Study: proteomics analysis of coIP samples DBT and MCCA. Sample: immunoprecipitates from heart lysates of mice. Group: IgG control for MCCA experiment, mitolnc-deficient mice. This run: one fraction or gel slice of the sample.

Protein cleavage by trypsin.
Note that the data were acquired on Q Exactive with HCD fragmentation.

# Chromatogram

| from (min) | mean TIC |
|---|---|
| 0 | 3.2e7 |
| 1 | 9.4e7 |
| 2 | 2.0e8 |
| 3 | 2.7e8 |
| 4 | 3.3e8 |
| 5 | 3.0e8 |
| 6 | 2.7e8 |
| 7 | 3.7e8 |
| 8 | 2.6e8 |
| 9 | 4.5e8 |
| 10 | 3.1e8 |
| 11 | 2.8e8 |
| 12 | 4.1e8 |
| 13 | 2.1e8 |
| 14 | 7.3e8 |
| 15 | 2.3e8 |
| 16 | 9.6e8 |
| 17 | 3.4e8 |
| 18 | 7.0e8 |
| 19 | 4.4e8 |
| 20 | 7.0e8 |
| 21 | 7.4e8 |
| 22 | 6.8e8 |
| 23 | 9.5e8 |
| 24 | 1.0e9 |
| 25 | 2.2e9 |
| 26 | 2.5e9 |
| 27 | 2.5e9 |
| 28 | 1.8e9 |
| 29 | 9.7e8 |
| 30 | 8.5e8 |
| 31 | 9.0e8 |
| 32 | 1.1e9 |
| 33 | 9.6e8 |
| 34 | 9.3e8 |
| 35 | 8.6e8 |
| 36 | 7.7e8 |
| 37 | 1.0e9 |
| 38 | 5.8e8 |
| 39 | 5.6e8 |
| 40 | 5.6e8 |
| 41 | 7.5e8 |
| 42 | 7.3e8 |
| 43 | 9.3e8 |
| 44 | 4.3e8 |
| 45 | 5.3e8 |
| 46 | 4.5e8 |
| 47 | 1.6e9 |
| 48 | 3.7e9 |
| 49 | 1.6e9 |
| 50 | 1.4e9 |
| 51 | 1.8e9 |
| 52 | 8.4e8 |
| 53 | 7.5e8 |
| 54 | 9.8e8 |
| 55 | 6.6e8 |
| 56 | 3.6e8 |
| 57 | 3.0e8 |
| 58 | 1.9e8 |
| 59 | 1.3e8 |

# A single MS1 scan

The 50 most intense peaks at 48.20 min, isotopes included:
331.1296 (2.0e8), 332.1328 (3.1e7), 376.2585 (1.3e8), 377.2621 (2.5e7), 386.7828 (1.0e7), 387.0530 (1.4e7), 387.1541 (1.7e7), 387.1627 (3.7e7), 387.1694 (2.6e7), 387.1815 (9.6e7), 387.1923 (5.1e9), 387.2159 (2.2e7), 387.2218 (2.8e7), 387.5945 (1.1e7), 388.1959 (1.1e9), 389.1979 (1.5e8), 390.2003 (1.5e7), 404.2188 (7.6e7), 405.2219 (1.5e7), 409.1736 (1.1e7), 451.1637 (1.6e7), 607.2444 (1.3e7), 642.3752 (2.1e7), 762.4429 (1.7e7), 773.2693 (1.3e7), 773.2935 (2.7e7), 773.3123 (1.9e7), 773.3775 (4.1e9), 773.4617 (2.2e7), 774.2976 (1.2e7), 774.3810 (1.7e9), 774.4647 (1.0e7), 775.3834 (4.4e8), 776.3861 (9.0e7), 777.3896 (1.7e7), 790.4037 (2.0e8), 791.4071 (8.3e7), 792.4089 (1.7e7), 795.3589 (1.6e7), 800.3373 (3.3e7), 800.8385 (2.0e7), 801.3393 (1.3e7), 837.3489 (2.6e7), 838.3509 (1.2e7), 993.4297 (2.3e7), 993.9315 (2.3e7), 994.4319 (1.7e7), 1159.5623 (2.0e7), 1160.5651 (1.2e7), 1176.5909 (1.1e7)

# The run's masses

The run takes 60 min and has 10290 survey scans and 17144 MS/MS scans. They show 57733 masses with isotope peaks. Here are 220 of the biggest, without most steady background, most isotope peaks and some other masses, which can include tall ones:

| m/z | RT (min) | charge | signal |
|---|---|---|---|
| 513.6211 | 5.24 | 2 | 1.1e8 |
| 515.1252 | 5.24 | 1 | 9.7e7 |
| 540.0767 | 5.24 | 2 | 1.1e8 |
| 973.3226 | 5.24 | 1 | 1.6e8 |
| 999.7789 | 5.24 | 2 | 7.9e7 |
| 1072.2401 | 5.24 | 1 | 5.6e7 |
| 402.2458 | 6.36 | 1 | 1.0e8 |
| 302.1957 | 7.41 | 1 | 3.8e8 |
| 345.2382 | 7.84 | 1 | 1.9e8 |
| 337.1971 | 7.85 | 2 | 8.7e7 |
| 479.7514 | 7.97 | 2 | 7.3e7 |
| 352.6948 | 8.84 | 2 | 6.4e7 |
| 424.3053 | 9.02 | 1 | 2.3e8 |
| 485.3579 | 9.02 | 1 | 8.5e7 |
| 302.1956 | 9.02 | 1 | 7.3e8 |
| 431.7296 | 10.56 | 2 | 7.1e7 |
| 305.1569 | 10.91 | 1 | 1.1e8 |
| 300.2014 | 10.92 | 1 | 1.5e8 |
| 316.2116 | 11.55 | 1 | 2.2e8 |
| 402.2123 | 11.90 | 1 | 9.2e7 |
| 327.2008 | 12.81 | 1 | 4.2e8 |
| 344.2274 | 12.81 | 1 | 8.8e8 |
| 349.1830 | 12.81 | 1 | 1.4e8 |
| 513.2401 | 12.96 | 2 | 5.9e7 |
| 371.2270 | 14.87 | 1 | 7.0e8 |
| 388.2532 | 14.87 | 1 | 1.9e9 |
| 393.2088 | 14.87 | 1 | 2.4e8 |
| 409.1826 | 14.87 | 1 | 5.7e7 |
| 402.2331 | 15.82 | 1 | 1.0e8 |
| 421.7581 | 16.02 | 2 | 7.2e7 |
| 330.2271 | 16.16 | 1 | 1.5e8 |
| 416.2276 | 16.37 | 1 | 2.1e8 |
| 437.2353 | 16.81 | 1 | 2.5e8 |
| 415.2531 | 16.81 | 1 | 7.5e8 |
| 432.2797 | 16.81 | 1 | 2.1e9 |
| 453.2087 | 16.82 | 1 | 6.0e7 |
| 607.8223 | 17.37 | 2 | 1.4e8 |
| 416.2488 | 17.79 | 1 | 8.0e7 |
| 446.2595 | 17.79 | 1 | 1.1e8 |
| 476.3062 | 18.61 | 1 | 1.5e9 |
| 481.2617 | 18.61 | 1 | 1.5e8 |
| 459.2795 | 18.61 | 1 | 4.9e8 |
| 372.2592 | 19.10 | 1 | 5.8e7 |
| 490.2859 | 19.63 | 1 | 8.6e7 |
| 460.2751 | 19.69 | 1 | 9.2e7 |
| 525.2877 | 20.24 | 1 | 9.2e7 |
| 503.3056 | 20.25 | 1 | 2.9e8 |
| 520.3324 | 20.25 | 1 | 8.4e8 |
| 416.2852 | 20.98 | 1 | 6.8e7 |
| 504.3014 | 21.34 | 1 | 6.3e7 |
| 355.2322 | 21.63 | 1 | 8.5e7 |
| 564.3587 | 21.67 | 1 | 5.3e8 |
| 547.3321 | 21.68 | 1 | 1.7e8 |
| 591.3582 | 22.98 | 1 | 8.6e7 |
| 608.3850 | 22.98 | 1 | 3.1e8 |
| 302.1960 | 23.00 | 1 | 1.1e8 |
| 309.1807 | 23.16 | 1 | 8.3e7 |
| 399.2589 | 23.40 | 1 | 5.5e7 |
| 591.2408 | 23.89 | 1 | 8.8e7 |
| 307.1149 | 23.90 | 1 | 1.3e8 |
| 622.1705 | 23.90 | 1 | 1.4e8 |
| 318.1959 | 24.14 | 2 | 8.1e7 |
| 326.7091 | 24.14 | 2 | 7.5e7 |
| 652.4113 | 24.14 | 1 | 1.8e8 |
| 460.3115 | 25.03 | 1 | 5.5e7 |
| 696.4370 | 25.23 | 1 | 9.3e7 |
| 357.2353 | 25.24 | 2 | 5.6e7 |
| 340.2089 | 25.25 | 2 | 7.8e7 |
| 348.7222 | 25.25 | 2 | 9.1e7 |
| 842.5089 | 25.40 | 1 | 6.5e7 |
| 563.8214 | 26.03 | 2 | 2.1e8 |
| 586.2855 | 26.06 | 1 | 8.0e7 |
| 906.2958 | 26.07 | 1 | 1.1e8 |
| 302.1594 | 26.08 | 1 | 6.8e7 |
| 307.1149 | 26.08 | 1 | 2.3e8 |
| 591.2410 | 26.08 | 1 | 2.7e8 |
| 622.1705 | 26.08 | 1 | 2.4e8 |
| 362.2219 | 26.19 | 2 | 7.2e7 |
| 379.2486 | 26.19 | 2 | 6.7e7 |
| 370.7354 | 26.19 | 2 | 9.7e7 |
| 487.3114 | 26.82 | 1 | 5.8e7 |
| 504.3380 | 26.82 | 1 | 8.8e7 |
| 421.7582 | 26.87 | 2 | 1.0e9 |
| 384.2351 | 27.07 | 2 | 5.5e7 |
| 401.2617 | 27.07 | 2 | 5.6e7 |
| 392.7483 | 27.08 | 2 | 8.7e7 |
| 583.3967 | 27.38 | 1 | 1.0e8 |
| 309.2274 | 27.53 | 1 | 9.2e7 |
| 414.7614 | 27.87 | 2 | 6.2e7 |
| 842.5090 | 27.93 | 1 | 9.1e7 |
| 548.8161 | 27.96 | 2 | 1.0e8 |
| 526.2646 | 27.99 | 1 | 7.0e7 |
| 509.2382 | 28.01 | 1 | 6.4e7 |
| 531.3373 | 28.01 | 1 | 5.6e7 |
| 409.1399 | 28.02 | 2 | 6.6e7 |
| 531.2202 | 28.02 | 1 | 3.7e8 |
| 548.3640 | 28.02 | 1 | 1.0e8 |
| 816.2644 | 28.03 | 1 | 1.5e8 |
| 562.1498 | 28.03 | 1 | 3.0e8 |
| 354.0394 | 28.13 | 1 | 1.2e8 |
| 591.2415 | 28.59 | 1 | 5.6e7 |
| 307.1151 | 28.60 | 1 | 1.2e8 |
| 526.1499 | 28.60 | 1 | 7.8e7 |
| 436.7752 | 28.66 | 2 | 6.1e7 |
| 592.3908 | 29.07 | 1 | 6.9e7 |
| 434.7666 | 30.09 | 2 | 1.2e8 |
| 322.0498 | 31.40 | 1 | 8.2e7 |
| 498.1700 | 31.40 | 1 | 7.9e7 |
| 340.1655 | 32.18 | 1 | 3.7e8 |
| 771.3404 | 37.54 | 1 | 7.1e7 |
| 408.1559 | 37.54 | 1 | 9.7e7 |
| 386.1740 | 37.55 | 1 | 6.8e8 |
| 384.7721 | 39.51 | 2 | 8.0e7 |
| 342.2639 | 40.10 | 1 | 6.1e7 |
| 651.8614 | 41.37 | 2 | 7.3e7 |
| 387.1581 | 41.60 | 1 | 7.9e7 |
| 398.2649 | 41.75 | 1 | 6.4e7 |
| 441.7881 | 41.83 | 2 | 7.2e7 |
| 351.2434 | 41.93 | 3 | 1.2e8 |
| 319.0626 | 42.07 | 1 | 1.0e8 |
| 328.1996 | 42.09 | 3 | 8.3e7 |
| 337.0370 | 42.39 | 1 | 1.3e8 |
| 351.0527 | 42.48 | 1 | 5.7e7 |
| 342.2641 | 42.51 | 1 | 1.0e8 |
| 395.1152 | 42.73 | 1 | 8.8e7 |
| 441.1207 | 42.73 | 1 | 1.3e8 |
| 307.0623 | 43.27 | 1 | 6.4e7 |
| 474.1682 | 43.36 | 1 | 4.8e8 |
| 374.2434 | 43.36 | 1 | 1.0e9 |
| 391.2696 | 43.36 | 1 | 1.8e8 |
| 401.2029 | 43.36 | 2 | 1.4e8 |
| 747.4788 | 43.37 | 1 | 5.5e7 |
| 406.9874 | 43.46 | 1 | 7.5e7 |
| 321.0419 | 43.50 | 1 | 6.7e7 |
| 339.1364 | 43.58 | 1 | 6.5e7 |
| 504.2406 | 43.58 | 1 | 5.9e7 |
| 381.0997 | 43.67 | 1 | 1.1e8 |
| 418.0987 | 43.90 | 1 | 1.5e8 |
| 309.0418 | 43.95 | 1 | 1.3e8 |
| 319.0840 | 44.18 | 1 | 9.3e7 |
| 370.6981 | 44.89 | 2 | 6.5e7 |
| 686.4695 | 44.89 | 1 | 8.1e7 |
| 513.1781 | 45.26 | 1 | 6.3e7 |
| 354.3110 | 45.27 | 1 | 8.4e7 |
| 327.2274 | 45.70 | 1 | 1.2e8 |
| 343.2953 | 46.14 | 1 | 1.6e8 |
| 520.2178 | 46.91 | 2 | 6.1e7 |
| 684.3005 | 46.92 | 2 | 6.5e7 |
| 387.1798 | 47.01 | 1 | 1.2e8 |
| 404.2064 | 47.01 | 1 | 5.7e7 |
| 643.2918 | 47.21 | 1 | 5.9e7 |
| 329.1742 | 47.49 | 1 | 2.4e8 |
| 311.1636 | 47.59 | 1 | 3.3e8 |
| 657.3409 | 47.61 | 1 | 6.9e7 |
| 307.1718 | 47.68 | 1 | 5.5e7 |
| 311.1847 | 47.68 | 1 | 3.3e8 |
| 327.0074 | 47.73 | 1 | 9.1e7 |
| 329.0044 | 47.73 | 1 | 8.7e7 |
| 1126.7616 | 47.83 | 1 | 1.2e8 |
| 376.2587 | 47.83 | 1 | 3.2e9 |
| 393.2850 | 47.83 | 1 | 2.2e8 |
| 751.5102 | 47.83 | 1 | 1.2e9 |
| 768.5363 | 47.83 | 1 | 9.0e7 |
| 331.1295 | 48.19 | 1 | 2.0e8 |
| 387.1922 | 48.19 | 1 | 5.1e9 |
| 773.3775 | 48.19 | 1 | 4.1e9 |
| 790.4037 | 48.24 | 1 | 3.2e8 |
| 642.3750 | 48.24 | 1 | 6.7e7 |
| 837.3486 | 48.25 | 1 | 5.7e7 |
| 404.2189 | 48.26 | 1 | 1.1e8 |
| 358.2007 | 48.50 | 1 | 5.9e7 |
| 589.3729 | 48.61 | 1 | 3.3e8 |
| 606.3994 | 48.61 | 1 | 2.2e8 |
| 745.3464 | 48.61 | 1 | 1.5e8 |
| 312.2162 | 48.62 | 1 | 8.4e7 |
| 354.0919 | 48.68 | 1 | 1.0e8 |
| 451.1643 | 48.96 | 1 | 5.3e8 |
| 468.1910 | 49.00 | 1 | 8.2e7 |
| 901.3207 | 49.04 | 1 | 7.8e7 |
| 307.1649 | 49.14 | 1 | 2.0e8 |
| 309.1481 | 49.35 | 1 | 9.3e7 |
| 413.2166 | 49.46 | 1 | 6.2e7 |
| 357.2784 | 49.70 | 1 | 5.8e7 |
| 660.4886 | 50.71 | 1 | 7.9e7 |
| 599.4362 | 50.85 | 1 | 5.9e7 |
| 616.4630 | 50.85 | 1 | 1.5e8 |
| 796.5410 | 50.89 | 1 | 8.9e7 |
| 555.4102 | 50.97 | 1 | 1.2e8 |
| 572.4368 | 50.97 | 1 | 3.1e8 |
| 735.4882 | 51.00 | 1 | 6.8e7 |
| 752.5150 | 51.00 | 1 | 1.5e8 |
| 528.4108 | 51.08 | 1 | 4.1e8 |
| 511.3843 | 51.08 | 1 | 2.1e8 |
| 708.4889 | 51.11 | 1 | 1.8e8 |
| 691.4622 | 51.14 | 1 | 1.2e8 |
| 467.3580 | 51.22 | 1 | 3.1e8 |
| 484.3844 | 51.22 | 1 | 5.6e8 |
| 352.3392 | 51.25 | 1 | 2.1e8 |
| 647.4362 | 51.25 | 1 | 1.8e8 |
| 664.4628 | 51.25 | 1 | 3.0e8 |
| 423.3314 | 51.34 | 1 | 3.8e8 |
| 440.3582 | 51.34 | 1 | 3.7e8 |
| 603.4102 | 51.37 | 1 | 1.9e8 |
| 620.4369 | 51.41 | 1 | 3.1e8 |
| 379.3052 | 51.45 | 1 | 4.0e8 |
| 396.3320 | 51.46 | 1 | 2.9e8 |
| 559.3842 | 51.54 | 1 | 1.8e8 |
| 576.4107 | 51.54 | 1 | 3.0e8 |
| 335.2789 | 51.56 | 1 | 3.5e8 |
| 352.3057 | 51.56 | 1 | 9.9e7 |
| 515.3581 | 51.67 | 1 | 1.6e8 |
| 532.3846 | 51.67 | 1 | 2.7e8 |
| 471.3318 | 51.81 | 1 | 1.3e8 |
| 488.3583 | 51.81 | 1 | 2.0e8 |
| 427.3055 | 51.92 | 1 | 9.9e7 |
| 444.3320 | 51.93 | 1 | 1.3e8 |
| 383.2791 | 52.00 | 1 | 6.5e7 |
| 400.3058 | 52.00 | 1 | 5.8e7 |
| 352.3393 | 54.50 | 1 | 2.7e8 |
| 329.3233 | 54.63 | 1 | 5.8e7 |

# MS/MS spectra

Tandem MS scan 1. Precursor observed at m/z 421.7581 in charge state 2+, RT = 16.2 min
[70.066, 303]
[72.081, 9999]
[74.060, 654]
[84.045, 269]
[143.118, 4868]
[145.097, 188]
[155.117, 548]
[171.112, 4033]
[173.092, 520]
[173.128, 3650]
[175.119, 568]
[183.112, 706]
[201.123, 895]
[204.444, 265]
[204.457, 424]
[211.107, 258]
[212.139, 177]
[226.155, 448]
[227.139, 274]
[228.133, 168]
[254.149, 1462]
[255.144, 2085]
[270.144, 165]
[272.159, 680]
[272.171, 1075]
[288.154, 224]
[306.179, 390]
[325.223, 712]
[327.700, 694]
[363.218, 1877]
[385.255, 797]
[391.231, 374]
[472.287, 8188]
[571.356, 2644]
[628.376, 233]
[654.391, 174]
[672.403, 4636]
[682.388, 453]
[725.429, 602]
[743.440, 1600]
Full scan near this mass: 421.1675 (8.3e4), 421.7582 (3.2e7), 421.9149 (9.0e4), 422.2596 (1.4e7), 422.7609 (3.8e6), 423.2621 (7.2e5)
Peak labels:
| m/z | ion |
|---|---|
| 175.119 | y1 |
| 272.171 | y2 |
| 385.255 | y3 |
| 472.287 | y4 |
| 672.403 | y6 |
| 743.440 | y7 |
| 171.112 | b2 |
| 272.159 | b3 |
| 255.144 | y2-NH3 |
| 228.133 | y4-NH3 2+ |
| 654.391 | y6-H2O |
| 327.700 | y6-H2O 2+ |
| 725.429 | y7-H2O |
| 363.218 | y7-H2O 2+ |
| 254.149 | b3-H2O |
| 143.118 | a2 |
| 145.097 | AT-CO internal |
| 173.092 | AT internal |
| 173.128 | TV-CO internal |
| 183.112 | TV-H2O internal |
| 201.123 | TV internal |
| 270.144 | TVS-H2O internal |
| 288.154 | TVS internal |
| 70.066 | imm P |
| 72.081 | imm V |
| 74.060 | imm T |
Shortlist:
  VATVSLPR (99%)
Protein: Trypsin (P00761, Sus scrofa), a common contaminant

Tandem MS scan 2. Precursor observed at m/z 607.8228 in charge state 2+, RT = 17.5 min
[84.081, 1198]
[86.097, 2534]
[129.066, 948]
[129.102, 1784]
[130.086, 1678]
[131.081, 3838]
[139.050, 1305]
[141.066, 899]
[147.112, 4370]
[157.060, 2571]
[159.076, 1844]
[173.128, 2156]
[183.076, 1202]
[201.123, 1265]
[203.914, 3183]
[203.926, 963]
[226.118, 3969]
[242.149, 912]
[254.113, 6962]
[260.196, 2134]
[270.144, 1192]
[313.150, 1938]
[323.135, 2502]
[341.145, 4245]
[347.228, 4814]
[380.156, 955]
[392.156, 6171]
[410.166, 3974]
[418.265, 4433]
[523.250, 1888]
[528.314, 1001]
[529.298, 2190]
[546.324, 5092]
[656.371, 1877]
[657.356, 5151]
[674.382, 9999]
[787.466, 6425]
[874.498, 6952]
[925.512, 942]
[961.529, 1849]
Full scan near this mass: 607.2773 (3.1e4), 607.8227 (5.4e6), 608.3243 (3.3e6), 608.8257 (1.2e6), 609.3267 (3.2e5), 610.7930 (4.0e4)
Peak labels:
| m/z | ion |
|---|---|
| 147.112 | y1 |
| 260.196 | y2 |
| 347.228 | y3 |
| 418.265 | y4 |
| 546.324 | y5 |
| 674.382 | y6 |
| 787.466 | y7 |
| 874.498 | y8 |
| 961.529 | y9 |
| 183.076 | b2 |
| 254.113 | b3 |
| 341.145 | b4 |
| 129.102 | y1-H2O |
| 130.086 | y1-NH3 |
| 528.314 | y5-H2O |
| 529.298 | y5-NH3 |
| 656.371 | y6-H2O |
| 657.356 | y6-NH3 |
| 323.135 | b4-H2O |
| 410.166 | b5-H2O |
| 523.250 | b6-H2O |
| 226.118 | a3 |
| 313.150 | a4 |
| 131.081 | AS-CO internal |
| 141.066 | AS-H2O internal |
| 159.076 | AS internal |
| 173.128 | SL-CO internal |
| 201.123 | SL internal |
| 242.149 | LQ internal |
| 84.081 | imm K-NH3 |
| 86.097 | imm L/I |
Shortlist:
  (pyro)-QAASSLQQASLK (99%)
Protein: Stress-70 protein, mitochondrial (Hspa9, P38647)

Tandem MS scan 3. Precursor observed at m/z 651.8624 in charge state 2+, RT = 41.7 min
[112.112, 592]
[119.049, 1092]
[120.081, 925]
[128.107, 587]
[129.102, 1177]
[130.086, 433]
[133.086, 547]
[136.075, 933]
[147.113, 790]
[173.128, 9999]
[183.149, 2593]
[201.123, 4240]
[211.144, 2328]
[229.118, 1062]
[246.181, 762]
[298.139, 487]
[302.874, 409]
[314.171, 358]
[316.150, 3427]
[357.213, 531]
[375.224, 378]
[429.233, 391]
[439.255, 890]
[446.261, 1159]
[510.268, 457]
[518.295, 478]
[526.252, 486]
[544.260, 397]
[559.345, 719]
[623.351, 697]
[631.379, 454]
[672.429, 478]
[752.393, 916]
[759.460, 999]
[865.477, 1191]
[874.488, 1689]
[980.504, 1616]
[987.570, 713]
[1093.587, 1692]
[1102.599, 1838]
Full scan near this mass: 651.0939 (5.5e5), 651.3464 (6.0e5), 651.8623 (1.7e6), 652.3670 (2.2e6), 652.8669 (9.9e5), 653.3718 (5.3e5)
Peak labels:
| m/z | ion |
|---|---|
| 147.113 | y1 |
| 246.181 | y2 |
| 375.224 | y3 |
| 446.261 | y4 |
| 559.345 | y5 |
| 672.429 | y6 |
| 759.460 | y7 |
| 874.488 | y8 |
| 987.570 | y9 |
| 1102.599 | y10 |
| 201.123 | b2 |
| 316.150 | b3 |
| 429.233 | b4 |
| 544.260 | b5 |
| 129.102 | y1-H2O |
| 130.086 | y1-NH3 |
| 357.213 | y3-H2O |
| 298.139 | b3-H2O |
| 526.252 | b5-H2O |
| 173.128 | a2 |
| 229.118 | LD internal |
| 314.171 | IAE internal |
Shortlist:
  SLDLDSIIAEVK (99%)
Protein: Keratin, type II cytoskeletal 1 (KRT1, P04264, Homo sapiens) (or a close relative), a common contaminant

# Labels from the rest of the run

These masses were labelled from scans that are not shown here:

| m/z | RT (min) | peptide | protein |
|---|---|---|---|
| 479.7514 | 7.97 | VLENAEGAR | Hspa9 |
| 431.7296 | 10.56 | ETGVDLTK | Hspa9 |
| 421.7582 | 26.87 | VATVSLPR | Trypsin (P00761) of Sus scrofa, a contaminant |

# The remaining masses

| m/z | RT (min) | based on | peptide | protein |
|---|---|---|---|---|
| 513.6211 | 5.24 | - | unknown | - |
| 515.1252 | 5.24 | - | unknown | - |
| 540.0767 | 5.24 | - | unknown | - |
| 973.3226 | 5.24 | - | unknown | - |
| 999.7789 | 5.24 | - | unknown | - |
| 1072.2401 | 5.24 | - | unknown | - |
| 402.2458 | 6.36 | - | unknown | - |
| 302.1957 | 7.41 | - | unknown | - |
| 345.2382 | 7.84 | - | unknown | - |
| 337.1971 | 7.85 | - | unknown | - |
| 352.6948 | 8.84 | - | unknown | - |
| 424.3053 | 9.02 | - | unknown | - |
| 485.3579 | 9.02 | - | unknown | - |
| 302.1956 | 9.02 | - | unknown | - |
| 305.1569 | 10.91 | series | likely an ethoxylated polymer, in a series 44.026 Da apart in neutral mass | - |
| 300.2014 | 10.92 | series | likely an ethoxylated polymer, in a series 44.026 Da apart in neutral mass | - |
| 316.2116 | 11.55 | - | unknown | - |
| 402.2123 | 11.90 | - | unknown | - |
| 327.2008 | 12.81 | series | likely an ethoxylated polymer, in a series 44.026 Da apart in neutral mass | - |
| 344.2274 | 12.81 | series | likely an ethoxylated polymer, in a series 44.026 Da apart in neutral mass | - |
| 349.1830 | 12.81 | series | likely an ethoxylated polymer, in a series 44.026 Da apart in neutral mass | - |
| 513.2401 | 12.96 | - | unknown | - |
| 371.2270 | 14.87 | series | likely an ethoxylated polymer, in a series 44.026 Da apart in neutral mass | - |
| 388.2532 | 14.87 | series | likely an ethoxylated polymer, in a series 44.026 Da apart in neutral mass | - |
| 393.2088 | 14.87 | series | likely an ethoxylated polymer, in a series 44.026 Da apart in neutral mass | - |
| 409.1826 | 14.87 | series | likely an ethoxylated polymer, in a series 44.026 Da apart in neutral mass | - |
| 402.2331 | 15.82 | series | likely an ethoxylated polymer, in a series 44.026 Da apart in neutral mass | - |
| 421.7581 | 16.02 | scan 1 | VATVSLPR | Trypsin (P00761) of Sus scrofa, a contaminant |
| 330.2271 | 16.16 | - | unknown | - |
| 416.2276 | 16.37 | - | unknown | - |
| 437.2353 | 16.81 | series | likely an ethoxylated polymer, in a series 44.026 Da apart in neutral mass | - |
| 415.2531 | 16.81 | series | likely an ethoxylated polymer, in a series 44.026 Da apart in neutral mass | - |
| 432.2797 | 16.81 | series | likely an ethoxylated polymer, in a series 44.026 Da apart in neutral mass | - |
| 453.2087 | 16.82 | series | likely an ethoxylated polymer, in a series 44.026 Da apart in neutral mass | - |
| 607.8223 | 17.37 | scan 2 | (pyro)-QAASSLQQASLK | Hspa9 |
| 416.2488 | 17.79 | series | likely an ethoxylated polymer, in a series 44.026 Da apart in neutral mass | - |
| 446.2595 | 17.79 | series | likely an ethoxylated polymer, in a series 44.026 Da apart in neutral mass | - |
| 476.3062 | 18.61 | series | likely an ethoxylated polymer, in a series 44.026 Da apart in neutral mass | - |
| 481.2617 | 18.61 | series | likely an ethoxylated polymer, in a series 44.026 Da apart in neutral mass | - |
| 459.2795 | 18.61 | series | likely an ethoxylated polymer, in a series 44.026 Da apart in neutral mass | - |
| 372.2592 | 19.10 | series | likely an ethoxylated polymer, in a series 44.026 Da apart in neutral mass | - |
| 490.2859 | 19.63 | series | likely an ethoxylated polymer, in a series 44.026 Da apart in neutral mass | - |
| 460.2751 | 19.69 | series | likely an ethoxylated polymer, in a series 44.026 Da apart in neutral mass | - |
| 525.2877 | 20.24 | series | likely an ethoxylated polymer, in a series 44.026 Da apart in neutral mass | - |
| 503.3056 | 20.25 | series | likely an ethoxylated polymer, in a series 44.026 Da apart in neutral mass | - |
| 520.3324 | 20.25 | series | likely an ethoxylated polymer, in a series 44.026 Da apart in neutral mass | - |
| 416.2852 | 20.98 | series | likely an ethoxylated polymer, in a series 44.026 Da apart in neutral mass | - |
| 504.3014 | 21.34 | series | likely an ethoxylated polymer, in a series 44.026 Da apart in neutral mass | - |
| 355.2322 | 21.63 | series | likely an ethoxylated polymer, in a series 44.026 Da apart in neutral mass | - |
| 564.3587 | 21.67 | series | likely an ethoxylated polymer, in a series 44.026 Da apart in neutral mass | - |
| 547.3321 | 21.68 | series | likely an ethoxylated polymer, in a series 44.026 Da apart in neutral mass | - |
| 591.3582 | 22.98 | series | likely an ethoxylated polymer, in a series 44.026 Da apart in neutral mass | - |
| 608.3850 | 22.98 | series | likely an ethoxylated polymer, in a series 44.026 Da apart in neutral mass | - |
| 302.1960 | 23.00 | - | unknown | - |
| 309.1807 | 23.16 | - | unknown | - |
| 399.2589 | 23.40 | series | likely an ethoxylated polymer, in a series 44.026 Da apart in neutral mass | - |
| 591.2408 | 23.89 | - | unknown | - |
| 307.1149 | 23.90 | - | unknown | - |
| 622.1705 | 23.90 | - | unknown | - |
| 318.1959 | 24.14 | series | likely an ethoxylated polymer, in a series 44.026 Da apart in neutral mass | - |
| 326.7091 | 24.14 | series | likely an ethoxylated polymer, in a series 44.026 Da apart in neutral mass | - |
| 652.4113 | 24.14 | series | likely an ethoxylated polymer, in a series 44.026 Da apart in neutral mass | - |
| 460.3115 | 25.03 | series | likely an ethoxylated polymer, in a series 44.026 Da apart in neutral mass | - |
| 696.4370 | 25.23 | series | likely an ethoxylated polymer, in a series 44.026 Da apart in neutral mass | - |
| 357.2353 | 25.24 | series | likely an ethoxylated polymer, in a series 44.026 Da apart in neutral mass | - |
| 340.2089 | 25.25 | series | likely an ethoxylated polymer, in a series 44.026 Da apart in neutral mass | - |
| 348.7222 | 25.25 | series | likely an ethoxylated polymer, in a series 44.026 Da apart in neutral mass | - |
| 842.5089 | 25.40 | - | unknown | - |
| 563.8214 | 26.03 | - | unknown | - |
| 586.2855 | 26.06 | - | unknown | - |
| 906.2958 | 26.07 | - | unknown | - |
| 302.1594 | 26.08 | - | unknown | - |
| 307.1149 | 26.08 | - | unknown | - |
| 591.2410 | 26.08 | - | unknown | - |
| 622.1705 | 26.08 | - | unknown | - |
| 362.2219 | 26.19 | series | likely an ethoxylated polymer, in a series 44.026 Da apart in neutral mass | - |
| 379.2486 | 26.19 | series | likely an ethoxylated polymer, in a series 44.026 Da apart in neutral mass | - |
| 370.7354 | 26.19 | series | likely an ethoxylated polymer, in a series 44.026 Da apart in neutral mass | - |
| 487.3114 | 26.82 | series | likely an ethoxylated polymer, in a series 44.026 Da apart in neutral mass | - |
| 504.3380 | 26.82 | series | likely an ethoxylated polymer, in a series 44.026 Da apart in neutral mass | - |
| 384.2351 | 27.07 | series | likely an ethoxylated polymer, in a series 44.026 Da apart in neutral mass | - |
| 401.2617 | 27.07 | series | likely an ethoxylated polymer, in a series 44.026 Da apart in neutral mass | - |
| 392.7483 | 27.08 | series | likely an ethoxylated polymer, in a series 44.026 Da apart in neutral mass | - |
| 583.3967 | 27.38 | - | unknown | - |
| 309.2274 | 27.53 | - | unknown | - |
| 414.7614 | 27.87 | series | likely an ethoxylated polymer, in a series 44.026 Da apart in neutral mass | - |
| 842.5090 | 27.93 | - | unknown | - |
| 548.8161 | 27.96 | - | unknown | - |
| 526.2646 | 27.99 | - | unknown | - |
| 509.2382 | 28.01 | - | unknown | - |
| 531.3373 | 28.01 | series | likely an ethoxylated polymer, in a series 44.026 Da apart in neutral mass | - |
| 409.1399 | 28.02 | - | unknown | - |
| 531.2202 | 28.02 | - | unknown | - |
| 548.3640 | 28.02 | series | likely an ethoxylated polymer, in a series 44.026 Da apart in neutral mass | - |
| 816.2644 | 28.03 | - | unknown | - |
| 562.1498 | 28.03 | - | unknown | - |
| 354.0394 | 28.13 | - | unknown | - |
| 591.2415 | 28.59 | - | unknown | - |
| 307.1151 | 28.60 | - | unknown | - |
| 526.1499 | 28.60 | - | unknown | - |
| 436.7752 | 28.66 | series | likely an ethoxylated polymer, in a series 44.026 Da apart in neutral mass | - |
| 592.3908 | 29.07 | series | likely an ethoxylated polymer, in a series 44.026 Da apart in neutral mass | - |
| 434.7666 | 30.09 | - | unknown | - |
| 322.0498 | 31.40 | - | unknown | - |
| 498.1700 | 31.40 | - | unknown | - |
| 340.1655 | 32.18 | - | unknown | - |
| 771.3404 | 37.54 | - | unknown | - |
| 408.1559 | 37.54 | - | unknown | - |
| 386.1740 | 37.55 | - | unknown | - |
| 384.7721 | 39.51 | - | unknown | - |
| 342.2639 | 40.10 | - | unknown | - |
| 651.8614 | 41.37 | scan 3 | SLDLDSIIAEVK | KRT1 of Homo sapiens (or a close relative), a contaminant |
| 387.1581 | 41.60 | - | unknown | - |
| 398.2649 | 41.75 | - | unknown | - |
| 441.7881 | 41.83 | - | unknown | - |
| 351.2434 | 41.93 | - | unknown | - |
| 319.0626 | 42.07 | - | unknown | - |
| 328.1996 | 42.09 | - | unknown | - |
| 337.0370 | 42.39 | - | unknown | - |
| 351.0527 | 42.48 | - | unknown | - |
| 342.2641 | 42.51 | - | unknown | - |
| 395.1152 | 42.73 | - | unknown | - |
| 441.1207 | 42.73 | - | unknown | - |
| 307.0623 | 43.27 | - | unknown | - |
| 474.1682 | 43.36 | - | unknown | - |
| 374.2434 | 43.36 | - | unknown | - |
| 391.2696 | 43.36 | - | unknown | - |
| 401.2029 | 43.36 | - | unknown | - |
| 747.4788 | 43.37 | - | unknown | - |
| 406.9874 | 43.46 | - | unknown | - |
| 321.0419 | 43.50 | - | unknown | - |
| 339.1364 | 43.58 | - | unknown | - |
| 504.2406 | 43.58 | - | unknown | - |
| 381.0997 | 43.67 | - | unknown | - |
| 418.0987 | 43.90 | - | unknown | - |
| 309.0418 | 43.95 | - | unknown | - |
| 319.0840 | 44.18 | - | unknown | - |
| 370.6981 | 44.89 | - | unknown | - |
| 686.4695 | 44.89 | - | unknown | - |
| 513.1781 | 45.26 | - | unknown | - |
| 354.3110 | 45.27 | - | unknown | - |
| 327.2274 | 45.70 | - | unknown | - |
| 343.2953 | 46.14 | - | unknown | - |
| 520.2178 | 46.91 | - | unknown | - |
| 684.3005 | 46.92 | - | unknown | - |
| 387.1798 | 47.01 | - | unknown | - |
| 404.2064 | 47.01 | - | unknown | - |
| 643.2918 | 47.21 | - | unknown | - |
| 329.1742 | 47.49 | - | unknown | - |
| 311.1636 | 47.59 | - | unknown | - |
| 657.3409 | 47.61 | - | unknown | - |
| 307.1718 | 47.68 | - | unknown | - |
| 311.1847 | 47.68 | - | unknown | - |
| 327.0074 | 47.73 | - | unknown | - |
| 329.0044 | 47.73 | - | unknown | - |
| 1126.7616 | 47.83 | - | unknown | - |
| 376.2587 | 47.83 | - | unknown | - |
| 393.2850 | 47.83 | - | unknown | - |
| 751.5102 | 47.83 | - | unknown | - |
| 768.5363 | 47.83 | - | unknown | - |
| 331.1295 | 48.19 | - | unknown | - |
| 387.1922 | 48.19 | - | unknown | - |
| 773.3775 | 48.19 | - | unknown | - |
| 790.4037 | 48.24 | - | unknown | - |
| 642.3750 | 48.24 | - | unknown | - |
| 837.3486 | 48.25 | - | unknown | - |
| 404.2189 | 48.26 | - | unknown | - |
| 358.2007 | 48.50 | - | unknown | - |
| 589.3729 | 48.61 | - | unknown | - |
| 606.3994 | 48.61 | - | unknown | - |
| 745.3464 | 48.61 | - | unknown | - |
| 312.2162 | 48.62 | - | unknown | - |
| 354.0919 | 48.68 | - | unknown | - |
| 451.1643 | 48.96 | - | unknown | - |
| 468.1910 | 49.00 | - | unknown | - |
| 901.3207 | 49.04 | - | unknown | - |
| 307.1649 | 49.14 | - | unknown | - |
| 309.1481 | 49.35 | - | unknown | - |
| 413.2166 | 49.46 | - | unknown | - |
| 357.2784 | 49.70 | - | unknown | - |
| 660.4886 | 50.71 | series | likely an ethoxylated polymer, in a series 44.026 Da apart in neutral mass | - |
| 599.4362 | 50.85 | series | likely an ethoxylated polymer, in a series 44.026 Da apart in neutral mass | - |
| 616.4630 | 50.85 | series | likely an ethoxylated polymer, in a series 44.026 Da apart in neutral mass | - |
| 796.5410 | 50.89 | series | likely an ethoxylated polymer, in a series 44.026 Da apart in neutral mass | - |
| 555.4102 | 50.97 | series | likely an ethoxylated polymer, in a series 44.026 Da apart in neutral mass | - |
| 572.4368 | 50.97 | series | likely an ethoxylated polymer, in a series 44.026 Da apart in neutral mass | - |
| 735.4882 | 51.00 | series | likely an ethoxylated polymer, in a series 44.026 Da apart in neutral mass | - |
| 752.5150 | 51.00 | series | likely an ethoxylated polymer, in a series 44.026 Da apart in neutral mass | - |
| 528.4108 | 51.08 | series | likely an ethoxylated polymer, in a series 44.026 Da apart in neutral mass | - |
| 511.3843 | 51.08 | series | likely an ethoxylated polymer, in a series 44.026 Da apart in neutral mass | - |
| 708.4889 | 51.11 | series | likely an ethoxylated polymer, in a series 44.026 Da apart in neutral mass | - |
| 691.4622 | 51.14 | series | likely an ethoxylated polymer, in a series 44.026 Da apart in neutral mass | - |
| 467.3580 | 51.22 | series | likely an ethoxylated polymer, in a series 44.026 Da apart in neutral mass | - |
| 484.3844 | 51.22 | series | likely an ethoxylated polymer, in a series 44.026 Da apart in neutral mass | - |
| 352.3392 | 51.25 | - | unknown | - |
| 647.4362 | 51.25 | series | likely an ethoxylated polymer, in a series 44.026 Da apart in neutral mass | - |
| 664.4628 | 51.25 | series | likely an ethoxylated polymer, in a series 44.026 Da apart in neutral mass | - |
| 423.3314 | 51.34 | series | likely an ethoxylated polymer, in a series 44.026 Da apart in neutral mass | - |
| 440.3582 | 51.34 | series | likely an ethoxylated polymer, in a series 44.026 Da apart in neutral mass | - |
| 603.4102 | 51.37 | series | likely an ethoxylated polymer, in a series 44.026 Da apart in neutral mass | - |
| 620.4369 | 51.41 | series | likely an ethoxylated polymer, in a series 44.026 Da apart in neutral mass | - |
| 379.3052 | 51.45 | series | likely an ethoxylated polymer, in a series 44.026 Da apart in neutral mass | - |
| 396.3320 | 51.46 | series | likely an ethoxylated polymer, in a series 44.026 Da apart in neutral mass | - |
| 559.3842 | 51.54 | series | likely an ethoxylated polymer, in a series 44.026 Da apart in neutral mass | - |
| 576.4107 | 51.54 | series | likely an ethoxylated polymer, in a series 44.026 Da apart in neutral mass | - |
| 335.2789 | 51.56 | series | likely an ethoxylated polymer, in a series 44.026 Da apart in neutral mass | - |
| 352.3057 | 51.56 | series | likely an ethoxylated polymer, in a series 44.026 Da apart in neutral mass | - |
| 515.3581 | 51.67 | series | likely an ethoxylated polymer, in a series 44.026 Da apart in neutral mass | - |
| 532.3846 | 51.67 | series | likely an ethoxylated polymer, in a series 44.026 Da apart in neutral mass | - |
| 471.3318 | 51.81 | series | likely an ethoxylated polymer, in a series 44.026 Da apart in neutral mass | - |
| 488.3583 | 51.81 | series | likely an ethoxylated polymer, in a series 44.026 Da apart in neutral mass | - |
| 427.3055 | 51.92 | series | likely an ethoxylated polymer, in a series 44.026 Da apart in neutral mass | - |
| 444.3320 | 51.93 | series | likely an ethoxylated polymer, in a series 44.026 Da apart in neutral mass | - |
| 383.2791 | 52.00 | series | likely an ethoxylated polymer, in a series 44.026 Da apart in neutral mass | - |
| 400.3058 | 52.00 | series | likely an ethoxylated polymer, in a series 44.026 Da apart in neutral mass | - |
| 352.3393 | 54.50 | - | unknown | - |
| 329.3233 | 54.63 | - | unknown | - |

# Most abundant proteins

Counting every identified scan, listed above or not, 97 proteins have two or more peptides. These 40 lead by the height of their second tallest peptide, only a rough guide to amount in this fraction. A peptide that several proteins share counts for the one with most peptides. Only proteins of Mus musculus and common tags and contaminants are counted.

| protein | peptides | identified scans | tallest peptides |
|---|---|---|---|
| Stress-70 protein, mitochondrial (Hspa9, P38647) | 47 | 407 | 1.4e8 7.3e7 7.1e7 |
| Keratin, type II cytoskeletal 1 (KRT1, P04264, Homo sapiens), a common contaminant | 39 | 376 | 7.3e7 3.9e7 3.7e7 |
| Keratin, type I cytoskeletal 10 (KRT10, P13645, Homo sapiens), a common contaminant | 33 | 302 | 4.0e7 3.5e7 3.1e7 |
| Keratin, type I cytoskeletal 9 (KRT9, P35527, Homo sapiens), a common contaminant | 23 | 158 | 3.5e7 2.0e7 1.9e7 |
| Keratin, type II cytoskeletal 2 epidermal (KRT2, P35908, Homo sapiens), a common contaminant | 35 | 200 | 2.7e7 1.6e7 1.4e7 |
| Sarcoplasmic/endoplasmic reticulum calcium ATPase 2 (Atp2a2, O55143) | 43 | 250 | 1.4e7 1.4e7 1.1e7 |
| Trifunctional enzyme subunit alpha, mitochondrial (Hadha, Q8BMS1) | 29 | 131 | 1.2e7 1.0e7 8.1e6 |
| Immunoglobulin heavy constant gamma 2A (Ighg2a, P01865) (or a close relative) | 10 | 48 | 9.8e6 8.5e6 4.4e6 |
| Trypsin (P00761, Sus scrofa), a common contaminant | 7 | 99 | 1.0e9 6.6e6 2.8e6 |
| Glycogen phosphorylase, muscle form (Pygm, Q9WUB3) | 36 | 114 | 6.9e6 6.5e6 5.8e6 |
| ADP/ATP translocase 1 (Slc25a4, P48962) | 13 | 47 | 1.2e7 5.7e6 5.6e6 |
| Histone H2B type 1-C/E/G (H2bc4, Q6ZWY9) (or a close relative) | 2 | 2 | 9.3e6 5.5e6 |
| Heat shock cognate 71 kDa protein (Hspa8, P63017) | 26 | 83 | 2.3e7 5.3e6 4.7e6 |
| Myosin-6 (Myh6, Q02566) | 58 | 168 | 1.2e7 4.9e6 4.8e6 |
| Carnitine O-palmitoyltransferase 1, muscle isoform (Cpt1b, Q924X2) | 20 | 67 | 7.1e6 4.1e6 3.9e6 |
| Immunoglobulin heavy constant mu (Ighm, P01872) | 13 | 55 | 3.9e6 3.7e6 2.8e6 |
| MICOS complex subunit Mic60 (Immt, Q8CAQ8) | 28 | 51 | 5.6e6 3.6e6 2.7e6 |
| Albumin (ALB, P02769, Bos taurus), a common contaminant | 13 | 32 | 1.4e7 3.5e6 2.6e6 |
| Igh protein (Igh, Q58E56) | 6 | 28 | 7.0e6 3.5e6 1.5e6 |
| ATP synthase F(1) complex subunit alpha, mitochondrial (Atp5f1a, Q03265) | 21 | 53 | 3.7e6 3.3e6 3.3e6 |
| Keratin, type II cytoskeletal 5 (KRT5, P13647, Homo sapiens), a common contaminant | 18 | 61 | 1.1e7 3.1e6 2.4e6 |
| ATP synthase F(1) complex catalytic subunit beta, mitochondrial (Atp5f1b, P56480) | 15 | 49 | 3.3e6 3.1e6 3.1e6 |
| Alpha-actinin-2 (Actn2, Q9JI91) | 35 | 121 | 9.1e6 3.0e6 2.4e6 |
| Actin, alpha cardiac muscle 1 (Actc1, P68033) (or a close relative) | 10 | 51 | 2.9e6 2.9e6 2.2e6 |
| Aconitate hydratase, mitochondrial (Aco2, Q99KI0) | 18 | 46 | 3.6e6 2.9e6 1.9e6 |
| ADP/ATP translocase 2 (Slc25a5, P51881) | 2 | 2 | 4.4e6 2.4e6 |
| Protein-glutamine gamma-glutamyltransferase 2 (Tgm2, P21981) | 14 | 30 | 7.5e6 2.3e6 1.8e6 |
| Isocitrate dehydrogenase [NADP], mitochondrial (Idh2, P54071) | 13 | 35 | 3.1e6 2.2e6 2.1e6 |
| Electrogenic aspartate/glutamate antiporter SLC25A12, mitochondrial (Slc25a12, Q8BH59) | 13 | 22 | 2.3e6 2.2e6 1.3e6 |
| Endoplasmic reticulum chaperone BiP (Hspa5, P20029) | 16 | 53 | 2.1e6 2.1e6 1.8e6 |
| Glycogen phosphorylase, brain form (Pygb, Q8CI94) | 16 | 37 | 2.2e6 2.1e6 1.8e6 |
| Ighg protein (Ighg, Q91Z05) | 7 | 33 | 3.6e6 2.1e6 1.3e6 |
| Keratin, type I cytoskeletal 14 (KRT14, P02533, Homo sapiens), a common contaminant | 15 | 55 | 2.0e6 1.9e6 1.4e6 |
| ATP-dependent 6-phosphofructokinase, muscle type (Pfkm, P47857) | 11 | 26 | 2.0e6 1.9e6 1.9e6 |
| Large ribosomal subunit protein uL3 (Rpl3, P27659) | 3 | 3 | 2.0e6 1.7e6 9.9e5 |
| Heterogeneous nuclear ribonucleoprotein U (Hnrnpu, Q8VEK3) | 10 | 21 | 2.8e6 1.6e6 1.4e6 |
| Immunoglobulin kappa constant (Igkc, P01837) | 4 | 12 | 3.8e7 1.6e6 1.0e6 |
| Igh protein (Igh, I6L985) | 5 | 11 | 2.2e6 1.6e6 1.1e6 |
| LIM domain-binding protein 3 (Ldb3, Q9JKS4) | 8 | 28 | 1.6e6 1.5e6 1.3e6 |
| Polyadenylate-binding protein (Pabpc4, Q6PHQ9) | 9 | 11 | 1.4e6 1.4e6 1.0e6 |